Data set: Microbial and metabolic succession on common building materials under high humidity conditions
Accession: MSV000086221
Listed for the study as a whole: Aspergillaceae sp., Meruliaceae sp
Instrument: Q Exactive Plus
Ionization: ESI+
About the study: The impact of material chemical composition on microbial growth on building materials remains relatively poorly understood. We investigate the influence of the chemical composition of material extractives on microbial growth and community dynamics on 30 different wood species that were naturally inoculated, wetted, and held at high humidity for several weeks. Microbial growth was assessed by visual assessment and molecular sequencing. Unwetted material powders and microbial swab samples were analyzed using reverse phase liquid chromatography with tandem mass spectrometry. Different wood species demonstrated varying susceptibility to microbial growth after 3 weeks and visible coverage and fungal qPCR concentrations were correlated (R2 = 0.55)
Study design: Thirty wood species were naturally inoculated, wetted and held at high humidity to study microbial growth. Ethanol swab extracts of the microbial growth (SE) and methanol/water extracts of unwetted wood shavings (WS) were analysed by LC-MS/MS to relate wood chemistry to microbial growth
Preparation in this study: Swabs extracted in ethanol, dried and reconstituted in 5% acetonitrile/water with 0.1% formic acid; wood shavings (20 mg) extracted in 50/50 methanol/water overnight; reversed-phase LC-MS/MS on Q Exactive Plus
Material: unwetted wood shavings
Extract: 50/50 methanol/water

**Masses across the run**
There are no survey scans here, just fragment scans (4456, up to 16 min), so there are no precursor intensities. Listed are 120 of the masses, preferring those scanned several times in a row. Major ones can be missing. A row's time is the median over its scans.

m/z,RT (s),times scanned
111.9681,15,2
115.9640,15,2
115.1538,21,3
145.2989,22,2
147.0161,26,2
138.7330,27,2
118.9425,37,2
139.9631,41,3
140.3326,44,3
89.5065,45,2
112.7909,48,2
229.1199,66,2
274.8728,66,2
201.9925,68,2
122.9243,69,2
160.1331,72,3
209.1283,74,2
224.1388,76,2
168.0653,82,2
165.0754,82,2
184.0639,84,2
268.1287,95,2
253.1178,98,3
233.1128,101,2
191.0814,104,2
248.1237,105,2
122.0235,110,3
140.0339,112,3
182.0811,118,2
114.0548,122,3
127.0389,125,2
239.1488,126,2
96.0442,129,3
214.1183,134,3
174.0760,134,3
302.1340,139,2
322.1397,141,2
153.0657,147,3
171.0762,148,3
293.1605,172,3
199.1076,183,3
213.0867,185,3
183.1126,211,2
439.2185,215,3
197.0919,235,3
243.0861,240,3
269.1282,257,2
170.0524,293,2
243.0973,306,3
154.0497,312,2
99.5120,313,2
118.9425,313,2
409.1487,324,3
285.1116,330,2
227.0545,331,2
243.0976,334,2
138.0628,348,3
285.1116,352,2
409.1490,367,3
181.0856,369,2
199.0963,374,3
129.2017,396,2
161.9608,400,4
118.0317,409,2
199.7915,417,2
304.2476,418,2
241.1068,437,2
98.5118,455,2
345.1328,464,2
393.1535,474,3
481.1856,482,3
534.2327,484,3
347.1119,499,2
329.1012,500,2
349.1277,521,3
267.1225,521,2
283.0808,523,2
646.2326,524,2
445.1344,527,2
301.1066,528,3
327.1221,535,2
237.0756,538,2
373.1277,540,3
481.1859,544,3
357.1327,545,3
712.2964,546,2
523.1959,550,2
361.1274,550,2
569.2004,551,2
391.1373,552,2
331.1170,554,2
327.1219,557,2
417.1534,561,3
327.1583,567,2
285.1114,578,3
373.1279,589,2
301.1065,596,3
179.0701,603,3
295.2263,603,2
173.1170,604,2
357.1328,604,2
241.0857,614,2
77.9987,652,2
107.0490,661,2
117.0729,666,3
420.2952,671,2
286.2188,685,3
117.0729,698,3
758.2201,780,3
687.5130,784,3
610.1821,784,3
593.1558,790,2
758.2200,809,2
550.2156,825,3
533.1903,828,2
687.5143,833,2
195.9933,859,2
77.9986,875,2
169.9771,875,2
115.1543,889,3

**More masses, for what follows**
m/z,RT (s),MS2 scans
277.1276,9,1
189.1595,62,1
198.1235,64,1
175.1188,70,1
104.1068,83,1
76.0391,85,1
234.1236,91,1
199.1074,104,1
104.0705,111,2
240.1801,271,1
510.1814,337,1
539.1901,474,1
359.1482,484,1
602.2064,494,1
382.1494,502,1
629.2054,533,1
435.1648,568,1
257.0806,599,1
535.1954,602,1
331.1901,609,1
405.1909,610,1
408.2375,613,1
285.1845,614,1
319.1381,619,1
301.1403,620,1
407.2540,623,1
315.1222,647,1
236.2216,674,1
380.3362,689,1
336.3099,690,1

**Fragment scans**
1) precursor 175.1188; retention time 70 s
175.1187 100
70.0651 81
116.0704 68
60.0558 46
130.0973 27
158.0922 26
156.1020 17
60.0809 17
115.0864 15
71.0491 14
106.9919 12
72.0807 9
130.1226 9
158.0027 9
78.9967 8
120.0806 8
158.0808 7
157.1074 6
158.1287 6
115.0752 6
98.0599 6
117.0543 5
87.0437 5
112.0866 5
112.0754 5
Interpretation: Tentative: Arginine (C6H14N4O2, [M+H]+), NC(=N)NCCCC(N)C(=O)O, or a close isomer. Belongs to Organic acids and derivatives > Carboxylic acids and derivatives.
Annotated peaks: m/z 175.1187 C6H15N4O2+ (precursor); m/z 158.0922 C6H12N3O2+ (NH3 lost); m/z 130.0973 C5H12N3O+ (CH3NO lost); m/z 116.0704 C5H10NO2+ (CH5N3 lost); m/z 115.0864 C5H11N2O+ (CH4N2O lost); m/z 112.0866 C5H10N3+ (CH5NO2 lost); m/z 98.0599 C5H8NO+ (CH7N3O lost); m/z 72.0807 C4H10N+ (C2H5N3O2 lost); m/z 71.0491 C4H7O+ (C2H8N4O lost); m/z 70.0651 C4H8N+ (C2H7N3O2 lost)

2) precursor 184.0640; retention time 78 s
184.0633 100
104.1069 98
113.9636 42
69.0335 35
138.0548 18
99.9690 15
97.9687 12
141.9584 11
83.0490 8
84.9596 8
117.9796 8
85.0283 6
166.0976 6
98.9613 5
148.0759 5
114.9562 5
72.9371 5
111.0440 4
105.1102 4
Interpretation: Tentatively choline sulfate, C[N+](C)(C)CCOS(=O)(=O)[O-] (C5H13NO4S, [M+H]+).
Annotated peaks: m/z 184.0633 C5H14NO4S+ (precursor); m/z 104.1069 C5H14NO+ (SO3 lost); m/z 85.0283 C4H5O2+; m/z 83.0490 C5H7O+; m/z 69.0335 C4H5O+
Candidates for C5H13NO4S [M+H]+, with the chance of each: 67% choline sulfate, C[N+](C)(C)CCOS(=O)(=O)[O-]; 33% other

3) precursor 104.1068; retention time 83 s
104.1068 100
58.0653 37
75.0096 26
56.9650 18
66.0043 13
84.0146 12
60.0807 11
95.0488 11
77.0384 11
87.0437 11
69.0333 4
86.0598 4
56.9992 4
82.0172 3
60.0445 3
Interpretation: Likely Choline, C[N+](C)(C)CCO (C5H14NO, [M]+).

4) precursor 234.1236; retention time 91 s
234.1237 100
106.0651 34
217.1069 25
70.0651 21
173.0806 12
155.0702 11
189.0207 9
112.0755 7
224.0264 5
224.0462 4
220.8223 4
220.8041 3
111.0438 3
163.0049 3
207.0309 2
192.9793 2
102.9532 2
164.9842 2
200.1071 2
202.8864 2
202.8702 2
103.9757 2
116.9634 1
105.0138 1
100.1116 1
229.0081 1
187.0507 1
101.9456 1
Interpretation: Tentatively Pardoprunox, CN1CCN(c2cccc3[nH]c(=O)oc23)CC1 (C12H15N3O2, [M+H]+).

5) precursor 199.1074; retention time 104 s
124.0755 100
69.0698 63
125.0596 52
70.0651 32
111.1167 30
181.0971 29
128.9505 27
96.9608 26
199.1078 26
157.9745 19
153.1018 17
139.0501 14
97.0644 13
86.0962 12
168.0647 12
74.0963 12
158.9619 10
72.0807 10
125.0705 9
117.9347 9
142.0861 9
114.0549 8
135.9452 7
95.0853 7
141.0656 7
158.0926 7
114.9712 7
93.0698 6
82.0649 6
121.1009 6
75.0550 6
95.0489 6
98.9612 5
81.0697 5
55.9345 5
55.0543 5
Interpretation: Tentatively Metharbital, CCC1(CC)C(=O)NC(=O)N(C)C1=O (C9H14N2O3, [M+H]+).
Annotated peaks: m/z 199.1078 C9H15N2O3+ (precursor); m/z 181.0971 C9H13N2O2+ (H2O lost); m/z 168.0647 C8H10NO3+ (CH5N lost); m/z 153.1018 C8H13N2O+ (CH2O2 lost); m/z 142.0861 C7H12NO2+ (C2H3NO lost); m/z 141.0656 C6H9N2O2+ (C3H6O lost); m/z 139.0501 C6H7N2O2+ (C3H8O lost); m/z 125.0705 C6H9N2O+ (C3H6O2 lost); m/z 125.0596 C7H9O2+ (C2H6N2O lost); m/z 124.0755 C7H10NO+ (C2H5NO2 lost); m/z 114.0549 C5H8NO2+ (C4H7NO lost); m/z 111.1167 C8H15+ (CN2O3 lost); m/z 97.0644 C6H9O+ (C3H6N2O2 lost); m/z 95.0853 C7H11+ (C2H4N2O3 lost); m/z 95.0489 C6H7O+ (C3H8N2O2 lost); m/z 93.0698 C7H9+ (C2H6N2O3 lost); m/z 86.0962 C5H12N+ (C4H3NO3 lost); m/z 82.0649 C5H8N+ (C4H7NO3 lost); m/z 81.0697 C6H9+ (C3H6N2O3 lost); m/z 75.0550 C2H7N2O+ (C7H8O2 lost); m/z 74.0963 C4H12N+ (C5H3NO3 lost); m/z 72.0807 C4H10N+ (C5H5NO3 lost); m/z 70.0651 C4H8N+ (C5H7NO3 lost); m/z 69.0698 C5H9+ (C4H6N2O3 lost); m/z 55.0543 C4H7+ (C5H8N2O3 lost)
Candidates for C9H14N2O3 [M+H]+, with the chance of each: 67% Metharbital, CCC1(CC)C(=O)NC(=O)N(C)C1=O; 4% CC1C(=O)N(C)C(=O)NC2OC2C1C; 29% other

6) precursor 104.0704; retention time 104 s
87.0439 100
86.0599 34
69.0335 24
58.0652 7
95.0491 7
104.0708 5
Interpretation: Putatively gamma-Aminobutyric acid (C4H9NO2, [M+H]+): NCCCC(=O)O Could also be 3-aminoisobutanoic acid (CC(CN)C(=O)O). (Carboxylic acids and derivatives).
Annotated peaks: m/z 104.0708 C4H10NO2+ (precursor); m/z 87.0439 C4H7O2+ (NH3 lost); m/z 86.0599 C4H8NO+ (H2O lost); m/z 69.0335 C4H5O+ (H2O + NH3 lost)

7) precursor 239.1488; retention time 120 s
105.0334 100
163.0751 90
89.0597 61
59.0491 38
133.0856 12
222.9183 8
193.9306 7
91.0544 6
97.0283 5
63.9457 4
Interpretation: Tentatively pentaethylene glycol, OCCOCCOCCOCCOCCO (C10H22O6, [M+H]+).
Annotated peaks: m/z 133.0856 C6H13O3+ (C4H10O3 lost); m/z 105.0334 C7H5O+; m/z 97.0283 C5H5O2+; m/z 91.0544 C7H7+; m/z 89.0597 C4H9O2+ (C6H14O4 lost); m/z 59.0491 C3H7O+ (C7H16O5 lost)
Candidates for C10H22O6 [M+H]+, with the chance of each: 52% pentaethylene glycol, OCCOCCOCCOCCOCCO; 48% other

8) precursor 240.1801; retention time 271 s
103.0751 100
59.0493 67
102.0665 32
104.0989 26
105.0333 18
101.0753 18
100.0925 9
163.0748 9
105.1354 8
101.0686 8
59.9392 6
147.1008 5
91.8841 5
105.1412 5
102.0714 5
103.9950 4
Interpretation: Likely Tetraglyme, COCCOCCOCCOCCOC (C10H22O5, [M+NH4]+). Class: Organooxygen compounds. This scan alone may not settle the call.
Annotated peaks: m/z 147.1008 C7H15O3+ (piece *CCOCCOCCOC); m/z 103.0751 C5H11O2+ (piece *CCOCCOC); m/z 59.0493 C3H7O+
Candidates for C10H22O5 [M+NH4]+, with the chance of each: 77% Tetraglyme, COCCOCCOCCOCCOC; 4% 1-methoxy-1-[1-[1-(1-methoxyethoxy)ethoxy]ethoxy]ethane, COC(C)OC(C)OC(C)OC(C)OC; 19% other

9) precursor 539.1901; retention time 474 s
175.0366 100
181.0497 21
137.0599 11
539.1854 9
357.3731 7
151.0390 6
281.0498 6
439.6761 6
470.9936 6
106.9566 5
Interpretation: [M+Na]+ of C27H32O10; a weak lead is COc1cc(C(O)C(CO)Oc2ccc(C(O)C(CO)c3ccc(O)c(OC)c3)cc2OC)ccc1O or something close to it. Class: Dibenzylbutane lignans. Another ion of the same compound would help confirm this.
Annotated peaks: m/z 539.1854 C27H32NaO10+ (precursor); m/z 281.0498 C9H13O10+; m/z 181.0497 C9H9O4+; m/z 175.0366 C8H8NaO3+; m/z 151.0390 C8H7O3+; m/z 137.0599 C8H9O2+

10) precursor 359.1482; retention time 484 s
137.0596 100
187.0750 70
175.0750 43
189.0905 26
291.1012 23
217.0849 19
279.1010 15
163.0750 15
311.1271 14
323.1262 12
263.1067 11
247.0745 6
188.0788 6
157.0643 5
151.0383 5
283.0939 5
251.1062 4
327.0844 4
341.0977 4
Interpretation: [M+H]+ of C20H22O6. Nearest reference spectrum pinoresinol, COc1cc(C2OCC3C(c4ccc(O)c(OC)c4)OCC23)ccc1O; the fit is partial, so an isomer is as likely. Belongs to Lignans, neolignans and related compounds > Furanoid lignans.
Annotated peaks: m/z 323.1262 C20H19O4+ (2 H2O lost); m/z 311.1271 C19H19O4+ (CH4O2 lost); m/z 291.1012 C19H15O3+; m/z 279.1010 C18H15O3+; m/z 263.1067 C18H15O2+; m/z 251.1062 C17H15O2+ (C3H8O4 lost); m/z 247.0745 C17H11O2+; m/z 217.0849 C13H13O3+ (C7H10O3 lost); m/z 189.0905 C12H13O2+ (C8H10O4 lost); m/z 187.0750 C12H11O2+ (C8H12O4 lost); m/z 175.0750 C11H11O2+ (C9H12O4 lost); m/z 157.0643 C11H9O+; m/z 137.0596 C8H9O2+

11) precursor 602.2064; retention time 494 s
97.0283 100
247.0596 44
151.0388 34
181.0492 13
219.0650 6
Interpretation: [M+NH4]+ of C26H32O15; a weak lead is COc1cc(OC2OC(CO)C(O)C(O)C2OC2OCC(O)(COC(=O)c3ccc(O)c(OC)c3)C2O)ccc1O or something close to it. Class: Tannins.
Annotated peaks: m/z 247.0596 C13H11O5+; m/z 219.0650 C12H11O4+; m/z 181.0492 C9H9O4+; m/z 151.0388 C8H7O3+; m/z 97.0283 C5H5O2+
Candidates for C26H32O15 [M+NH4]+, with the chance of each: 21% COc1cc(OC2OC(CO)C(O)C(O)C2OC2OCC(O)(COC(=O)c3ccc(O)c(OC)c3)C2O)ccc1O; 14% COc1cc(C(=O)OCC2(O)COC(OC3C(Oc4ccc(O)cc4OC)OC(CO)C(O)C3O)C2O)ccc1O; 4% COc1cc(OC2OC(COC3OCC(O)(COC(=O)c4ccc(O)c(OC)c4)C3O)C(O)C(O)C2O)ccc1O; 61% other

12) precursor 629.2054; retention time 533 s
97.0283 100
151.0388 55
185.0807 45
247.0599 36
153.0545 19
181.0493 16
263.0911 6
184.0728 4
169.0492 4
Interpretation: [M+H]+ of C28H36O16; a weak lead is COc1cc(C(=O)OCC2(O)COC(OCC3OC(Oc4cc(OC)c(OC)c(OC)c4)C(O)C(O)C3O)C2O)ccc1O or something close to it. Class: Tannins.
Annotated peaks: m/z 263.0911 C14H15O5+; m/z 247.0599 C13H11O5+; m/z 185.0807 C9H13O4+; m/z 181.0493 C9H9O4+; m/z 169.0492 C8H9O4+; m/z 153.0545 C8H9O3+; m/z 151.0388 C8H7O3+; m/z 97.0283 C5H5O2+
Candidates for C28H36O16 [M+H]+, with the chance of each: 42% COc1cc(C(=O)OCC2(O)COC(OCC3OC(Oc4cc(OC)c(OC)c(OC)c4)C(O)C(O)C3O)C2O)ccc1O; 23% COc1cc(C(=O)OCC2(O)COC(OC3C(Oc4cc(OC)c(OC)c(OC)c4)OC(CO)C(O)C3O)C2O)ccc1O; 35% other

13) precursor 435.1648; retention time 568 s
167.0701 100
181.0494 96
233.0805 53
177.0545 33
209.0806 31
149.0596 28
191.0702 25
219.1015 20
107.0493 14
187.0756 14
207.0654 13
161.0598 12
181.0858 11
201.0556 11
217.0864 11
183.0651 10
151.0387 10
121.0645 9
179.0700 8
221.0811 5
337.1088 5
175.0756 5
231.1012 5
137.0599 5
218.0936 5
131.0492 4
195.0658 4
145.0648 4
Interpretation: [M+H]+ of C22H26O9; a weak lead is Ciwujiatone, COc1cc(C(=O)C2COC(c3cc(OC)c(O)c(OC)c3)C2CO)cc(OC)c1O or something close to it.
Annotated peaks: m/z 233.0805 C13H13O4+; m/z 231.1012 C14H15O3+; m/z 221.0811 C12H13O4+; m/z 219.1015 C13H15O3+; m/z 217.0864 C13H13O3+; m/z 209.0806 C11H13O4+; m/z 207.0654 C11H11O4+; m/z 201.0556 C12H9O3+; m/z 195.0658 C10H11O4+; m/z 191.0702 C11H11O3+; m/z 187.0756 C12H11O2+; m/z 183.0651 C9H11O4+; m/z 181.0858 C10H13O3+; m/z 181.0494 C9H9O4+; m/z 179.0700 C10H11O3+; m/z 177.0545 C10H9O3+; m/z 175.0756 C11H11O2+; m/z 167.0701 C9H11O3+; m/z 161.0598 C10H9O2+; m/z 151.0387 C8H7O3+; m/z 149.0596 C9H9O2+; m/z 145.0648 C10H9O+; m/z 137.0599 C8H9O2+; m/z 131.0492 C9H7O+; m/z 121.0645 C8H9O+; m/z 107.0493 C7H7O+
Candidates for C22H26O9 [M+H]+, with the chance of each: 39% Ciwujiatone, COc1cc(C(=O)C2COC(c3cc(OC)c(O)c(OC)c3)C2CO)cc(OC)c1O; 61% other

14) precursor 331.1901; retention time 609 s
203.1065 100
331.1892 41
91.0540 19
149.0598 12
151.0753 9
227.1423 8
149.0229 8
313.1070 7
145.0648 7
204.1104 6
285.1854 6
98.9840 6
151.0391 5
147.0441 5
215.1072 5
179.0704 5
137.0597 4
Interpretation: Tentatively 15-Hydroxy-7-oxodehydroabietic acid, CC(C)(O)c1ccc2c(c1)C(=O)CC1C(C)(C(=O)O)CCCC21C (C20H26O4, [M+H]+). Class: Prenol lipids.
Annotated peaks: m/z 331.1892 C20H27O4+ (precursor); m/z 285.1854 C19H25O2+ (CH2O2 lost); m/z 227.1423 C16H19O+ (C4H8O3 lost); m/z 215.1072 C14H15O2+ (C6H12O2 lost); m/z 203.1065 C13H15O2+ (C7H12O2 lost); m/z 179.0704 C10H11O3+ (C10H16O lost); m/z 151.0753 C9H11O2+ (C11H16O2 lost); m/z 151.0391 C8H7O3+ (C12H20O lost); m/z 149.0598 C9H9O2+ (C11H18O2 lost); m/z 149.0229 C8H5O3+ (C12H22O lost); m/z 147.0441 C9H7O2+ (C11H20O2 lost); m/z 145.0648 C10H9O+ (C10H18O3 lost); m/z 137.0597 C8H9O2+ (C12H18O2 lost); m/z 91.0540 C7H7+
Candidates for C20H26O4 [M+H]+, with the chance of each: 68% 15-Hydroxy-7-oxodehydroabietic acid, CC(C)(O)c1ccc2c(c1)C(=O)CC1C(C)(C(=O)O)CCCC21C; 32% other

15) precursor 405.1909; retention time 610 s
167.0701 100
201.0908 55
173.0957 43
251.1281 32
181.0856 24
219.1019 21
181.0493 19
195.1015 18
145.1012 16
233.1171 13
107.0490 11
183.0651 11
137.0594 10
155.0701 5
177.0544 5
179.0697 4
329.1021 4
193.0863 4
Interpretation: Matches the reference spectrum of Fragransin B2. Formula C22H28O7, ion [M+H]+, structure COc1cc(C2OC(c3cc(OC)c(O)c(OC)c3)C(C)C2C)cc(OC)c1O. Belongs to Lignans, neolignans and related compounds > Furanoid lignans.
Annotated peaks: m/z 251.1281 C14H19O4+ (piece *C1OC(c2cc(OC)c(O)c(OC)c2)C(C)C1C); m/z 233.1171 C14H17O3+ (C8H12O4 lost); m/z 219.1019 C13H15O3+ (C9H14O4 lost); m/z 201.0908 C13H13O2+; m/z 195.1015 C11H15O3+; m/z 183.0651 C9H11O4+; m/z 181.0856 C10H13O3+; m/z 181.0493 C9H9O4+; m/z 177.0544 C10H9O3+; m/z 173.0957 C12H13O+; m/z 167.0701 C9H11O3+; m/z 155.0701 C8H11O3+ (piece *c1cc(OC)c(O)c(OC)c1); m/z 145.1012 C11H13+; m/z 137.0594 C8H9O2+; m/z 107.0490 C7H7O+

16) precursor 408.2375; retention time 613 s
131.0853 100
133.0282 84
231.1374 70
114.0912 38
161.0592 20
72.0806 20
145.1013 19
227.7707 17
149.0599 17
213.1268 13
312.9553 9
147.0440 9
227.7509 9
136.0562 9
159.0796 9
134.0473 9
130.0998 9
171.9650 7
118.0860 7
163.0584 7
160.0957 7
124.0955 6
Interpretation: Level 3: C22H33NO6 | [M+H]+ | Berkedrimane B or isomer | C(NC(C)=O)(C(=O)OC1CCC(C)(C)C2CC=C3C(=O)OCC3(O)C12C)C(C)C. Class: Organoheterocyclic compounds / Naphthofurans.
Annotated peaks: m/z 231.1374 C15H19O2+ (C7H15NO4 lost); m/z 213.1268 C15H17O+ (C7H17NO5 lost); m/z 161.0592 C10H9O2+; m/z 160.0957 C7H14NO3+; m/z 159.0796 C11H11O+; m/z 149.0599 C9H9O2+; m/z 147.0440 C9H7O2+; m/z 145.1013 C11H13+; m/z 133.0282 C8H5O2+; m/z 131.0853 C10H11+; m/z 118.0860 C5H12NO2+; m/z 114.0912 C6H12NO+; m/z 72.0806 C4H10N+

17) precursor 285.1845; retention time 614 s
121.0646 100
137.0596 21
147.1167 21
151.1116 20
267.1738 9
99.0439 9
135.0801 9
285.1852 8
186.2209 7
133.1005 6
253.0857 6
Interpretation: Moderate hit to Androsta-1,4-Dien-3,17-Dione, CC12C=CC(=O)C=C1CCC1C2CCC2(C)C(=O)CCC12; C19H24O2 as [M+H]+. The formula is firmer than the structure. Class: Lipids and lipid-like molecules > Steroids and steroid derivatives.
Annotated peaks: m/z 285.1852 C19H25O2+ (precursor); m/z 267.1738 C19H23O+ (H2O lost); m/z 151.1116 C10H15O+ (C9H10O lost); m/z 147.1167 C11H15+ (C8H10O2 lost); m/z 135.0801 C9H11O+ (C10H14O lost); m/z 133.1005 C10H13+ (C9H12O2 lost); m/z 121.0646 C8H9O+ (C11H16O lost)

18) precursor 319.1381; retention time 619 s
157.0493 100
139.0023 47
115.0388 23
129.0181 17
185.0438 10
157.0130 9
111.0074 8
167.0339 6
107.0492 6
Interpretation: [M+H]+ of Acetyltriethyl citrate (C14H22O8); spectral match. C(C(=O)OCC)C(CC(=O)OCC)(OC(C)=O)C(=O)OCC. Class: Organic acids and derivatives / Carboxylic acids and derivatives.
Annotated peaks: m/z 185.0438 C8H9O5+ (C6H14O3 lost); m/z 167.0339 C8H7O4+; m/z 157.0493 C7H9O4+ (C7H14O4 lost); m/z 157.0130 C6H5O5+ (C8H18O3 lost); m/z 129.0181 C5H5O4+ (C9H18O4 lost); m/z 115.0388 C5H7O3+

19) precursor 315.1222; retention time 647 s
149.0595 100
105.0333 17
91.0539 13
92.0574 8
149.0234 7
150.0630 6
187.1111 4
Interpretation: Likely Diethylene glycol dibenzoate, O=C(OCCOCCOC(=O)c1ccccc1)c1ccccc1 (C18H18O5, [M+H]+).
Annotated peaks: m/z 187.1111 C13H15O+ (C5H4O4 lost); m/z 149.0595 C9H9O2+ (piece *CCOC(=O)c1ccccc1); m/z 149.0234 C8H5O3+ (C10H14O2 lost); m/z 105.0333 C7H5O+ benzoyl; m/z 91.0539 C7H7+
Candidates for C18H18O5 [M+H]+, with the chance of each: 81% Diethylene glycol dibenzoate, O=C(OCCOCCOC(=O)c1ccccc1)c1ccccc1; 19% other

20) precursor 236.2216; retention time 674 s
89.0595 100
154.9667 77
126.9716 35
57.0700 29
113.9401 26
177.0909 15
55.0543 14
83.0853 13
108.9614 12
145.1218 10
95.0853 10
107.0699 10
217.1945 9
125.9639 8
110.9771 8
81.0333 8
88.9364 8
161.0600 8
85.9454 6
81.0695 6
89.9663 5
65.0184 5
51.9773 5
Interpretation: Tentatively 1-[2-(2-butoxyethoxy)ethoxy]butane, CCCCOCCOCCOCCCC (C12H26O3, [M+NH4]+).

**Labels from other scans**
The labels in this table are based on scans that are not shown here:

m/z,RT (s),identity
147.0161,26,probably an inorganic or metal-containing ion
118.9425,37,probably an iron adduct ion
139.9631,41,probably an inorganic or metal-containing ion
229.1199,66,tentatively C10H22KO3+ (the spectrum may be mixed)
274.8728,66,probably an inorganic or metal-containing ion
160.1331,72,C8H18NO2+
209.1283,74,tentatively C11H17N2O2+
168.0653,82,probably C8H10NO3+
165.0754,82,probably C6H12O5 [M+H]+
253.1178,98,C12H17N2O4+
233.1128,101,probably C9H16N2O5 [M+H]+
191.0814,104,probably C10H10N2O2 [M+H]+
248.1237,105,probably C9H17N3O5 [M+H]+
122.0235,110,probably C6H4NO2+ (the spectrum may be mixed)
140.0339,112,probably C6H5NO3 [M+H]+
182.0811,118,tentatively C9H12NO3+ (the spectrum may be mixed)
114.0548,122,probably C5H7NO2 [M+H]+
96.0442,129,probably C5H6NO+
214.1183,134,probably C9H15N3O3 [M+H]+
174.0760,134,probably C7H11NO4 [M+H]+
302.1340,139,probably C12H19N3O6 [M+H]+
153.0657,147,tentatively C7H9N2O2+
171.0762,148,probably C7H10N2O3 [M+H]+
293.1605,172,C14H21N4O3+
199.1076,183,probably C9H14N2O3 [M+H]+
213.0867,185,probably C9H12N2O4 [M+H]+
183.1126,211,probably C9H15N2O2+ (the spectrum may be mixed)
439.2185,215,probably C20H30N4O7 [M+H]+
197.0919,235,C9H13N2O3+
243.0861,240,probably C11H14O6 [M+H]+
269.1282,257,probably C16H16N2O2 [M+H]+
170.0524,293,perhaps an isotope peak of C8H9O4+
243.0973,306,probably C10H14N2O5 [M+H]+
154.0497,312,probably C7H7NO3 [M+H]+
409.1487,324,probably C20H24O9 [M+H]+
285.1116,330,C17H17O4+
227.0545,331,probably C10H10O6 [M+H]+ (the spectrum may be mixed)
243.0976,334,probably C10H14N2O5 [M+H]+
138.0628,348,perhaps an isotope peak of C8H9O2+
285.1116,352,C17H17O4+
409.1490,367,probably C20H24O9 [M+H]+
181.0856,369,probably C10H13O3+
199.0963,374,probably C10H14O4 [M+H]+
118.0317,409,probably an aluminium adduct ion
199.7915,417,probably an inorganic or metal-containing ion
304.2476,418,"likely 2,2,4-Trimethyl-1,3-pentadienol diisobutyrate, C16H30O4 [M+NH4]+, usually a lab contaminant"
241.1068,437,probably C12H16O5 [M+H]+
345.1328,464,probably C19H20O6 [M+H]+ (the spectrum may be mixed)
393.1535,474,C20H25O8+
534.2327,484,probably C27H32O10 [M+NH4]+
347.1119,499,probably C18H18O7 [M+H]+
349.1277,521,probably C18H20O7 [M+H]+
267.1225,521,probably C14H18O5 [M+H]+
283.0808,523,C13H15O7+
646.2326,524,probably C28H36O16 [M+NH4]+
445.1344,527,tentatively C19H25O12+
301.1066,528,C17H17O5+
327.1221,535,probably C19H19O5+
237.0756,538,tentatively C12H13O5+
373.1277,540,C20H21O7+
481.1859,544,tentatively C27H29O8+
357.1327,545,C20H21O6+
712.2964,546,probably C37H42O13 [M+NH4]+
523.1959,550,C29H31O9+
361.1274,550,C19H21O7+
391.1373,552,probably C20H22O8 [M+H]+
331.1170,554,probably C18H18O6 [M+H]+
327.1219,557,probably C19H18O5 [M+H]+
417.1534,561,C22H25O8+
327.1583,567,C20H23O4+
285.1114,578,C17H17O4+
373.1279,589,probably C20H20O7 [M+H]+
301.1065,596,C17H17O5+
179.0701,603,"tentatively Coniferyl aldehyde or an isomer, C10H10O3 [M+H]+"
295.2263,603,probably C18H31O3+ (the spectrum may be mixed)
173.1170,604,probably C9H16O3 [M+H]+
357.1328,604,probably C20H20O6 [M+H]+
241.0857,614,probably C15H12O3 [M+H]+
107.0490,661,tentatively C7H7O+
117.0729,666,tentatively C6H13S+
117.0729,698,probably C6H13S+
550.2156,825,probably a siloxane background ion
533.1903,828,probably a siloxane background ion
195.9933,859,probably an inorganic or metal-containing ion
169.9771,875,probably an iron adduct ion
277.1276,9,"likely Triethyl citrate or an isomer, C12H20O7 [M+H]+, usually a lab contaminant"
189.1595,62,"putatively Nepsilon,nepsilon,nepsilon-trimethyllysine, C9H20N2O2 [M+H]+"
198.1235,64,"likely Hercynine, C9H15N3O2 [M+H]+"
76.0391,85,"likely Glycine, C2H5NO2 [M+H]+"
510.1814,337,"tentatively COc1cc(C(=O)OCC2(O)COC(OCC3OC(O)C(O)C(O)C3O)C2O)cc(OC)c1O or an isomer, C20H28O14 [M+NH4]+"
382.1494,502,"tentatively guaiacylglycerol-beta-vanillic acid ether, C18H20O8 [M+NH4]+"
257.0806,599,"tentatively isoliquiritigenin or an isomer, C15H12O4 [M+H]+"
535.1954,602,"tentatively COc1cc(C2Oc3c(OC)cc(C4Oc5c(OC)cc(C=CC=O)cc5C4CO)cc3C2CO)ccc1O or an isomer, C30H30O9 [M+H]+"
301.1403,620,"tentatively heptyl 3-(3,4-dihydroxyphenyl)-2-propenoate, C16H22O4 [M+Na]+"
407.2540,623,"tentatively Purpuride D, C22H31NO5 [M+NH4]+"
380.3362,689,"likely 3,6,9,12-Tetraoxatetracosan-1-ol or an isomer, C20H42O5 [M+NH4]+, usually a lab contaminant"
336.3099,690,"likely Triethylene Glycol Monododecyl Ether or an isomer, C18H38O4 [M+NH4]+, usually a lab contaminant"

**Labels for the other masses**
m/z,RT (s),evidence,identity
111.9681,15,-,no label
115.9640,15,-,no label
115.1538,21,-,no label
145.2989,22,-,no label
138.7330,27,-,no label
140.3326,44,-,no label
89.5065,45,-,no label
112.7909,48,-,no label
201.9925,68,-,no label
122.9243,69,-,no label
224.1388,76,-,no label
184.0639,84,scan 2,"tentatively choline sulfate, C5H13NO4S [M+H]+"
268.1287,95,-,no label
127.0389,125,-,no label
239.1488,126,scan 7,"tentatively pentaethylene glycol, C10H22O6 [M+H]+, usually a lab contaminant"
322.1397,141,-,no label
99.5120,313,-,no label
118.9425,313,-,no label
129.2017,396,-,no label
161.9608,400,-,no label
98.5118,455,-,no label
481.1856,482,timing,probably [M+H-2H2O]+ of the molecule that gives 534.2327 (C27H32O10)
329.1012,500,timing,probably [M+H-2H2O]+ of the molecule that gives 382.1494 (tentatively guaiacylglycerol-beta-vanillic acid ether)
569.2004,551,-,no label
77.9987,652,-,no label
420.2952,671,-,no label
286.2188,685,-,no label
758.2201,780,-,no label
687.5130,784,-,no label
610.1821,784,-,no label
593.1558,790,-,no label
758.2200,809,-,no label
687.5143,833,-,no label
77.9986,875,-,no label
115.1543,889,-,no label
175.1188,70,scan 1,"tentatively Arginine or an isomer, C6H14N4O2 [M+H]+"
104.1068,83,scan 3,"likely Choline, C5H14NO [M]+"
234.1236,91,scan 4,"tentatively Pardoprunox, C12H15N3O2 [M+H]+"
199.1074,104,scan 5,"tentatively Metharbital, C9H14N2O3 [M+H]+"
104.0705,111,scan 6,"putatively gamma-Aminobutyric acid or an isomer, C4H9NO2 [M+H]+"
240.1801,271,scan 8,"likely Tetraglyme, C10H22O5 [M+NH4]+, usually a lab contaminant"
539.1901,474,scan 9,"tentatively COc1cc(C(O)C(CO)Oc2ccc(C(O)C(CO)c3ccc(O)c(OC)c3)cc2OC)ccc1O or an isomer, C27H32O10 [M+Na]+"
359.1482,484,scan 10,"tentatively pinoresinol or an isomer, C20H22O6 [M+H]+"
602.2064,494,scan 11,"tentatively COc1cc(OC2OC(CO)C(O)C(O)C2OC2OCC(O)(COC(=O)c3ccc(O)c(OC)c3)C2O)ccc1O or an isomer, C26H32O15 [M+NH4]+"
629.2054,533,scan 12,"tentatively COc1cc(C(=O)OCC2(O)COC(OCC3OC(Oc4cc(OC)c(OC)c(OC)c4)C(O)C(O)C3O)C2O)ccc1O or an isomer, C28H36O16 [M+H]+"
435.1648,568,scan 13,"tentatively Ciwujiatone or an isomer, C22H26O9 [M+H]+"
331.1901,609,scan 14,"tentatively 15-Hydroxy-7-oxodehydroabietic acid, C20H26O4 [M+H]+"
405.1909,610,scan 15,"putatively Fragransin B2, C22H28O7 [M+H]+"
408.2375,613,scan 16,"tentatively Berkedrimane B or an isomer, C22H33NO6 [M+H]+"
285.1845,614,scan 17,"tentatively Androsta-1,4-Dien-3,17-Dione or an isomer, C19H24O2 [M+H]+"
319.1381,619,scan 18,"putatively Acetyltriethyl citrate, C14H22O8 [M+H]+, usually a lab contaminant"
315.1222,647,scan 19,"likely Diethylene glycol dibenzoate, C18H18O5 [M+H]+, usually a lab contaminant"
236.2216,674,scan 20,"tentatively 1-[2-(2-butoxyethoxy)ethoxy]butane, C12H26O3 [M+NH4]+, usually a lab contaminant"

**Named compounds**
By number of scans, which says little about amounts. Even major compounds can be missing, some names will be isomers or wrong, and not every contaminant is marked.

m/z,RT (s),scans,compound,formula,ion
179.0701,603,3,tentatively Coniferyl aldehyde or an isomer,C10H10O3,[M+H]+
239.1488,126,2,"tentatively pentaethylene glycol, usually a lab contaminant",C10H22O6,[M+H]+
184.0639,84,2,tentatively choline sulfate,C5H13NO4S,[M+H]+
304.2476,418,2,"likely 2,2,4-Trimethyl-1,3-pentadienol diisobutyrate, usually a lab contaminant",C16H30O4,[M+NH4]+
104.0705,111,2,putatively gamma-Aminobutyric acid or an isomer,C4H9NO2,[M+H]+
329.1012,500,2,tentatively guaiacylglycerol-beta-vanillic acid ether,C18H20O8,probably [M+H-2H2O]+
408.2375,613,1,tentatively Berkedrimane B or an isomer,C22H33NO6,[M+H]+
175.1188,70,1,tentatively Arginine or an isomer,C6H14N4O2,[M+H]+
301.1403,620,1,"tentatively heptyl 3-(3,4-dihydroxyphenyl)-2-propenoate",C16H22O4,[M+Na]+
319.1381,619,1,"putatively Acetyltriethyl citrate, usually a lab contaminant",C14H22O8,[M+H]+
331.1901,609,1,tentatively 15-Hydroxy-7-oxodehydroabietic acid,C20H26O4,[M+H]+
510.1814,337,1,tentatively COc1cc(C(=O)OCC2(O)COC(OCC3OC(O)C(O)C(O)C3O)C2O)cc(OC)c1O or an isomer,C20H28O14,[M+NH4]+
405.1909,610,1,putatively Fragransin B2,C22H28O7,[M+H]+
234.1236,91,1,tentatively Pardoprunox,C12H15N3O2,[M+H]+
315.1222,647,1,"likely Diethylene glycol dibenzoate, usually a lab contaminant",C18H18O5,[M+H]+
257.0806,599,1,tentatively isoliquiritigenin or an isomer,C15H12O4,[M+H]+
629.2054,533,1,tentatively COc1cc(C(=O)OCC2(O)COC(OCC3OC(Oc4cc(OC)c(OC)c(OC)c4)C(O)C(O)C3O)C2O)ccc1O or an isomer,C28H36O16,[M+H]+
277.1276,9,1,"likely Triethyl citrate or an isomer, usually a lab contaminant",C12H20O7,[M+H]+
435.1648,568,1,tentatively Ciwujiatone or an isomer,C22H26O9,[M+H]+
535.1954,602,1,tentatively COc1cc(C2Oc3c(OC)cc(C4Oc5c(OC)cc(C=CC=O)cc5C4CO)cc3C2CO)ccc1O or an isomer,C30H30O9,[M+H]+
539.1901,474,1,tentatively COc1cc(C(O)C(CO)Oc2ccc(C(O)C(CO)c3ccc(O)c(OC)c3)cc2OC)ccc1O or an isomer,C27H32O10,[M+Na]+
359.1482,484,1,tentatively pinoresinol or an isomer,C20H22O6,[M+H]+
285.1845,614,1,"tentatively Androsta-1,4-Dien-3,17-Dione or an isomer",C19H24O2,[M+H]+
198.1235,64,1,likely Hercynine,C9H15N3O2,[M+H]+
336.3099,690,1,"likely Triethylene Glycol Monododecyl Ether or an isomer, usually a lab contaminant",C18H38O4,[M+NH4]+
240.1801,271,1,"likely Tetraglyme, usually a lab contaminant",C10H22O5,[M+NH4]+
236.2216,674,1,"tentatively 1-[2-(2-butoxyethoxy)ethoxy]butane, usually a lab contaminant",C12H26O3,[M+NH4]+
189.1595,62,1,"putatively Nepsilon,nepsilon,nepsilon-trimethyllysine",C9H20N2O2,[M+H]+
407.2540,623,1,tentatively Purpuride D,C22H31NO5,[M+NH4]+
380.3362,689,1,"likely 3,6,9,12-Tetraoxatetracosan-1-ol or an isomer, usually a lab contaminant",C20H42O5,[M+NH4]+
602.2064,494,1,tentatively COc1cc(OC2OC(CO)C(O)C(O)C2OC2OCC(O)(COC(=O)c3ccc(O)c(OC)c3)C2O)ccc1O or an isomer,C26H32O15,[M+NH4]+
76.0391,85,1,likely Glycine,C2H5NO2,[M+H]+
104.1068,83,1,likely Choline,C5H14NO,[M]+
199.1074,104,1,tentatively Metharbital,C9H14N2O3,[M+H]+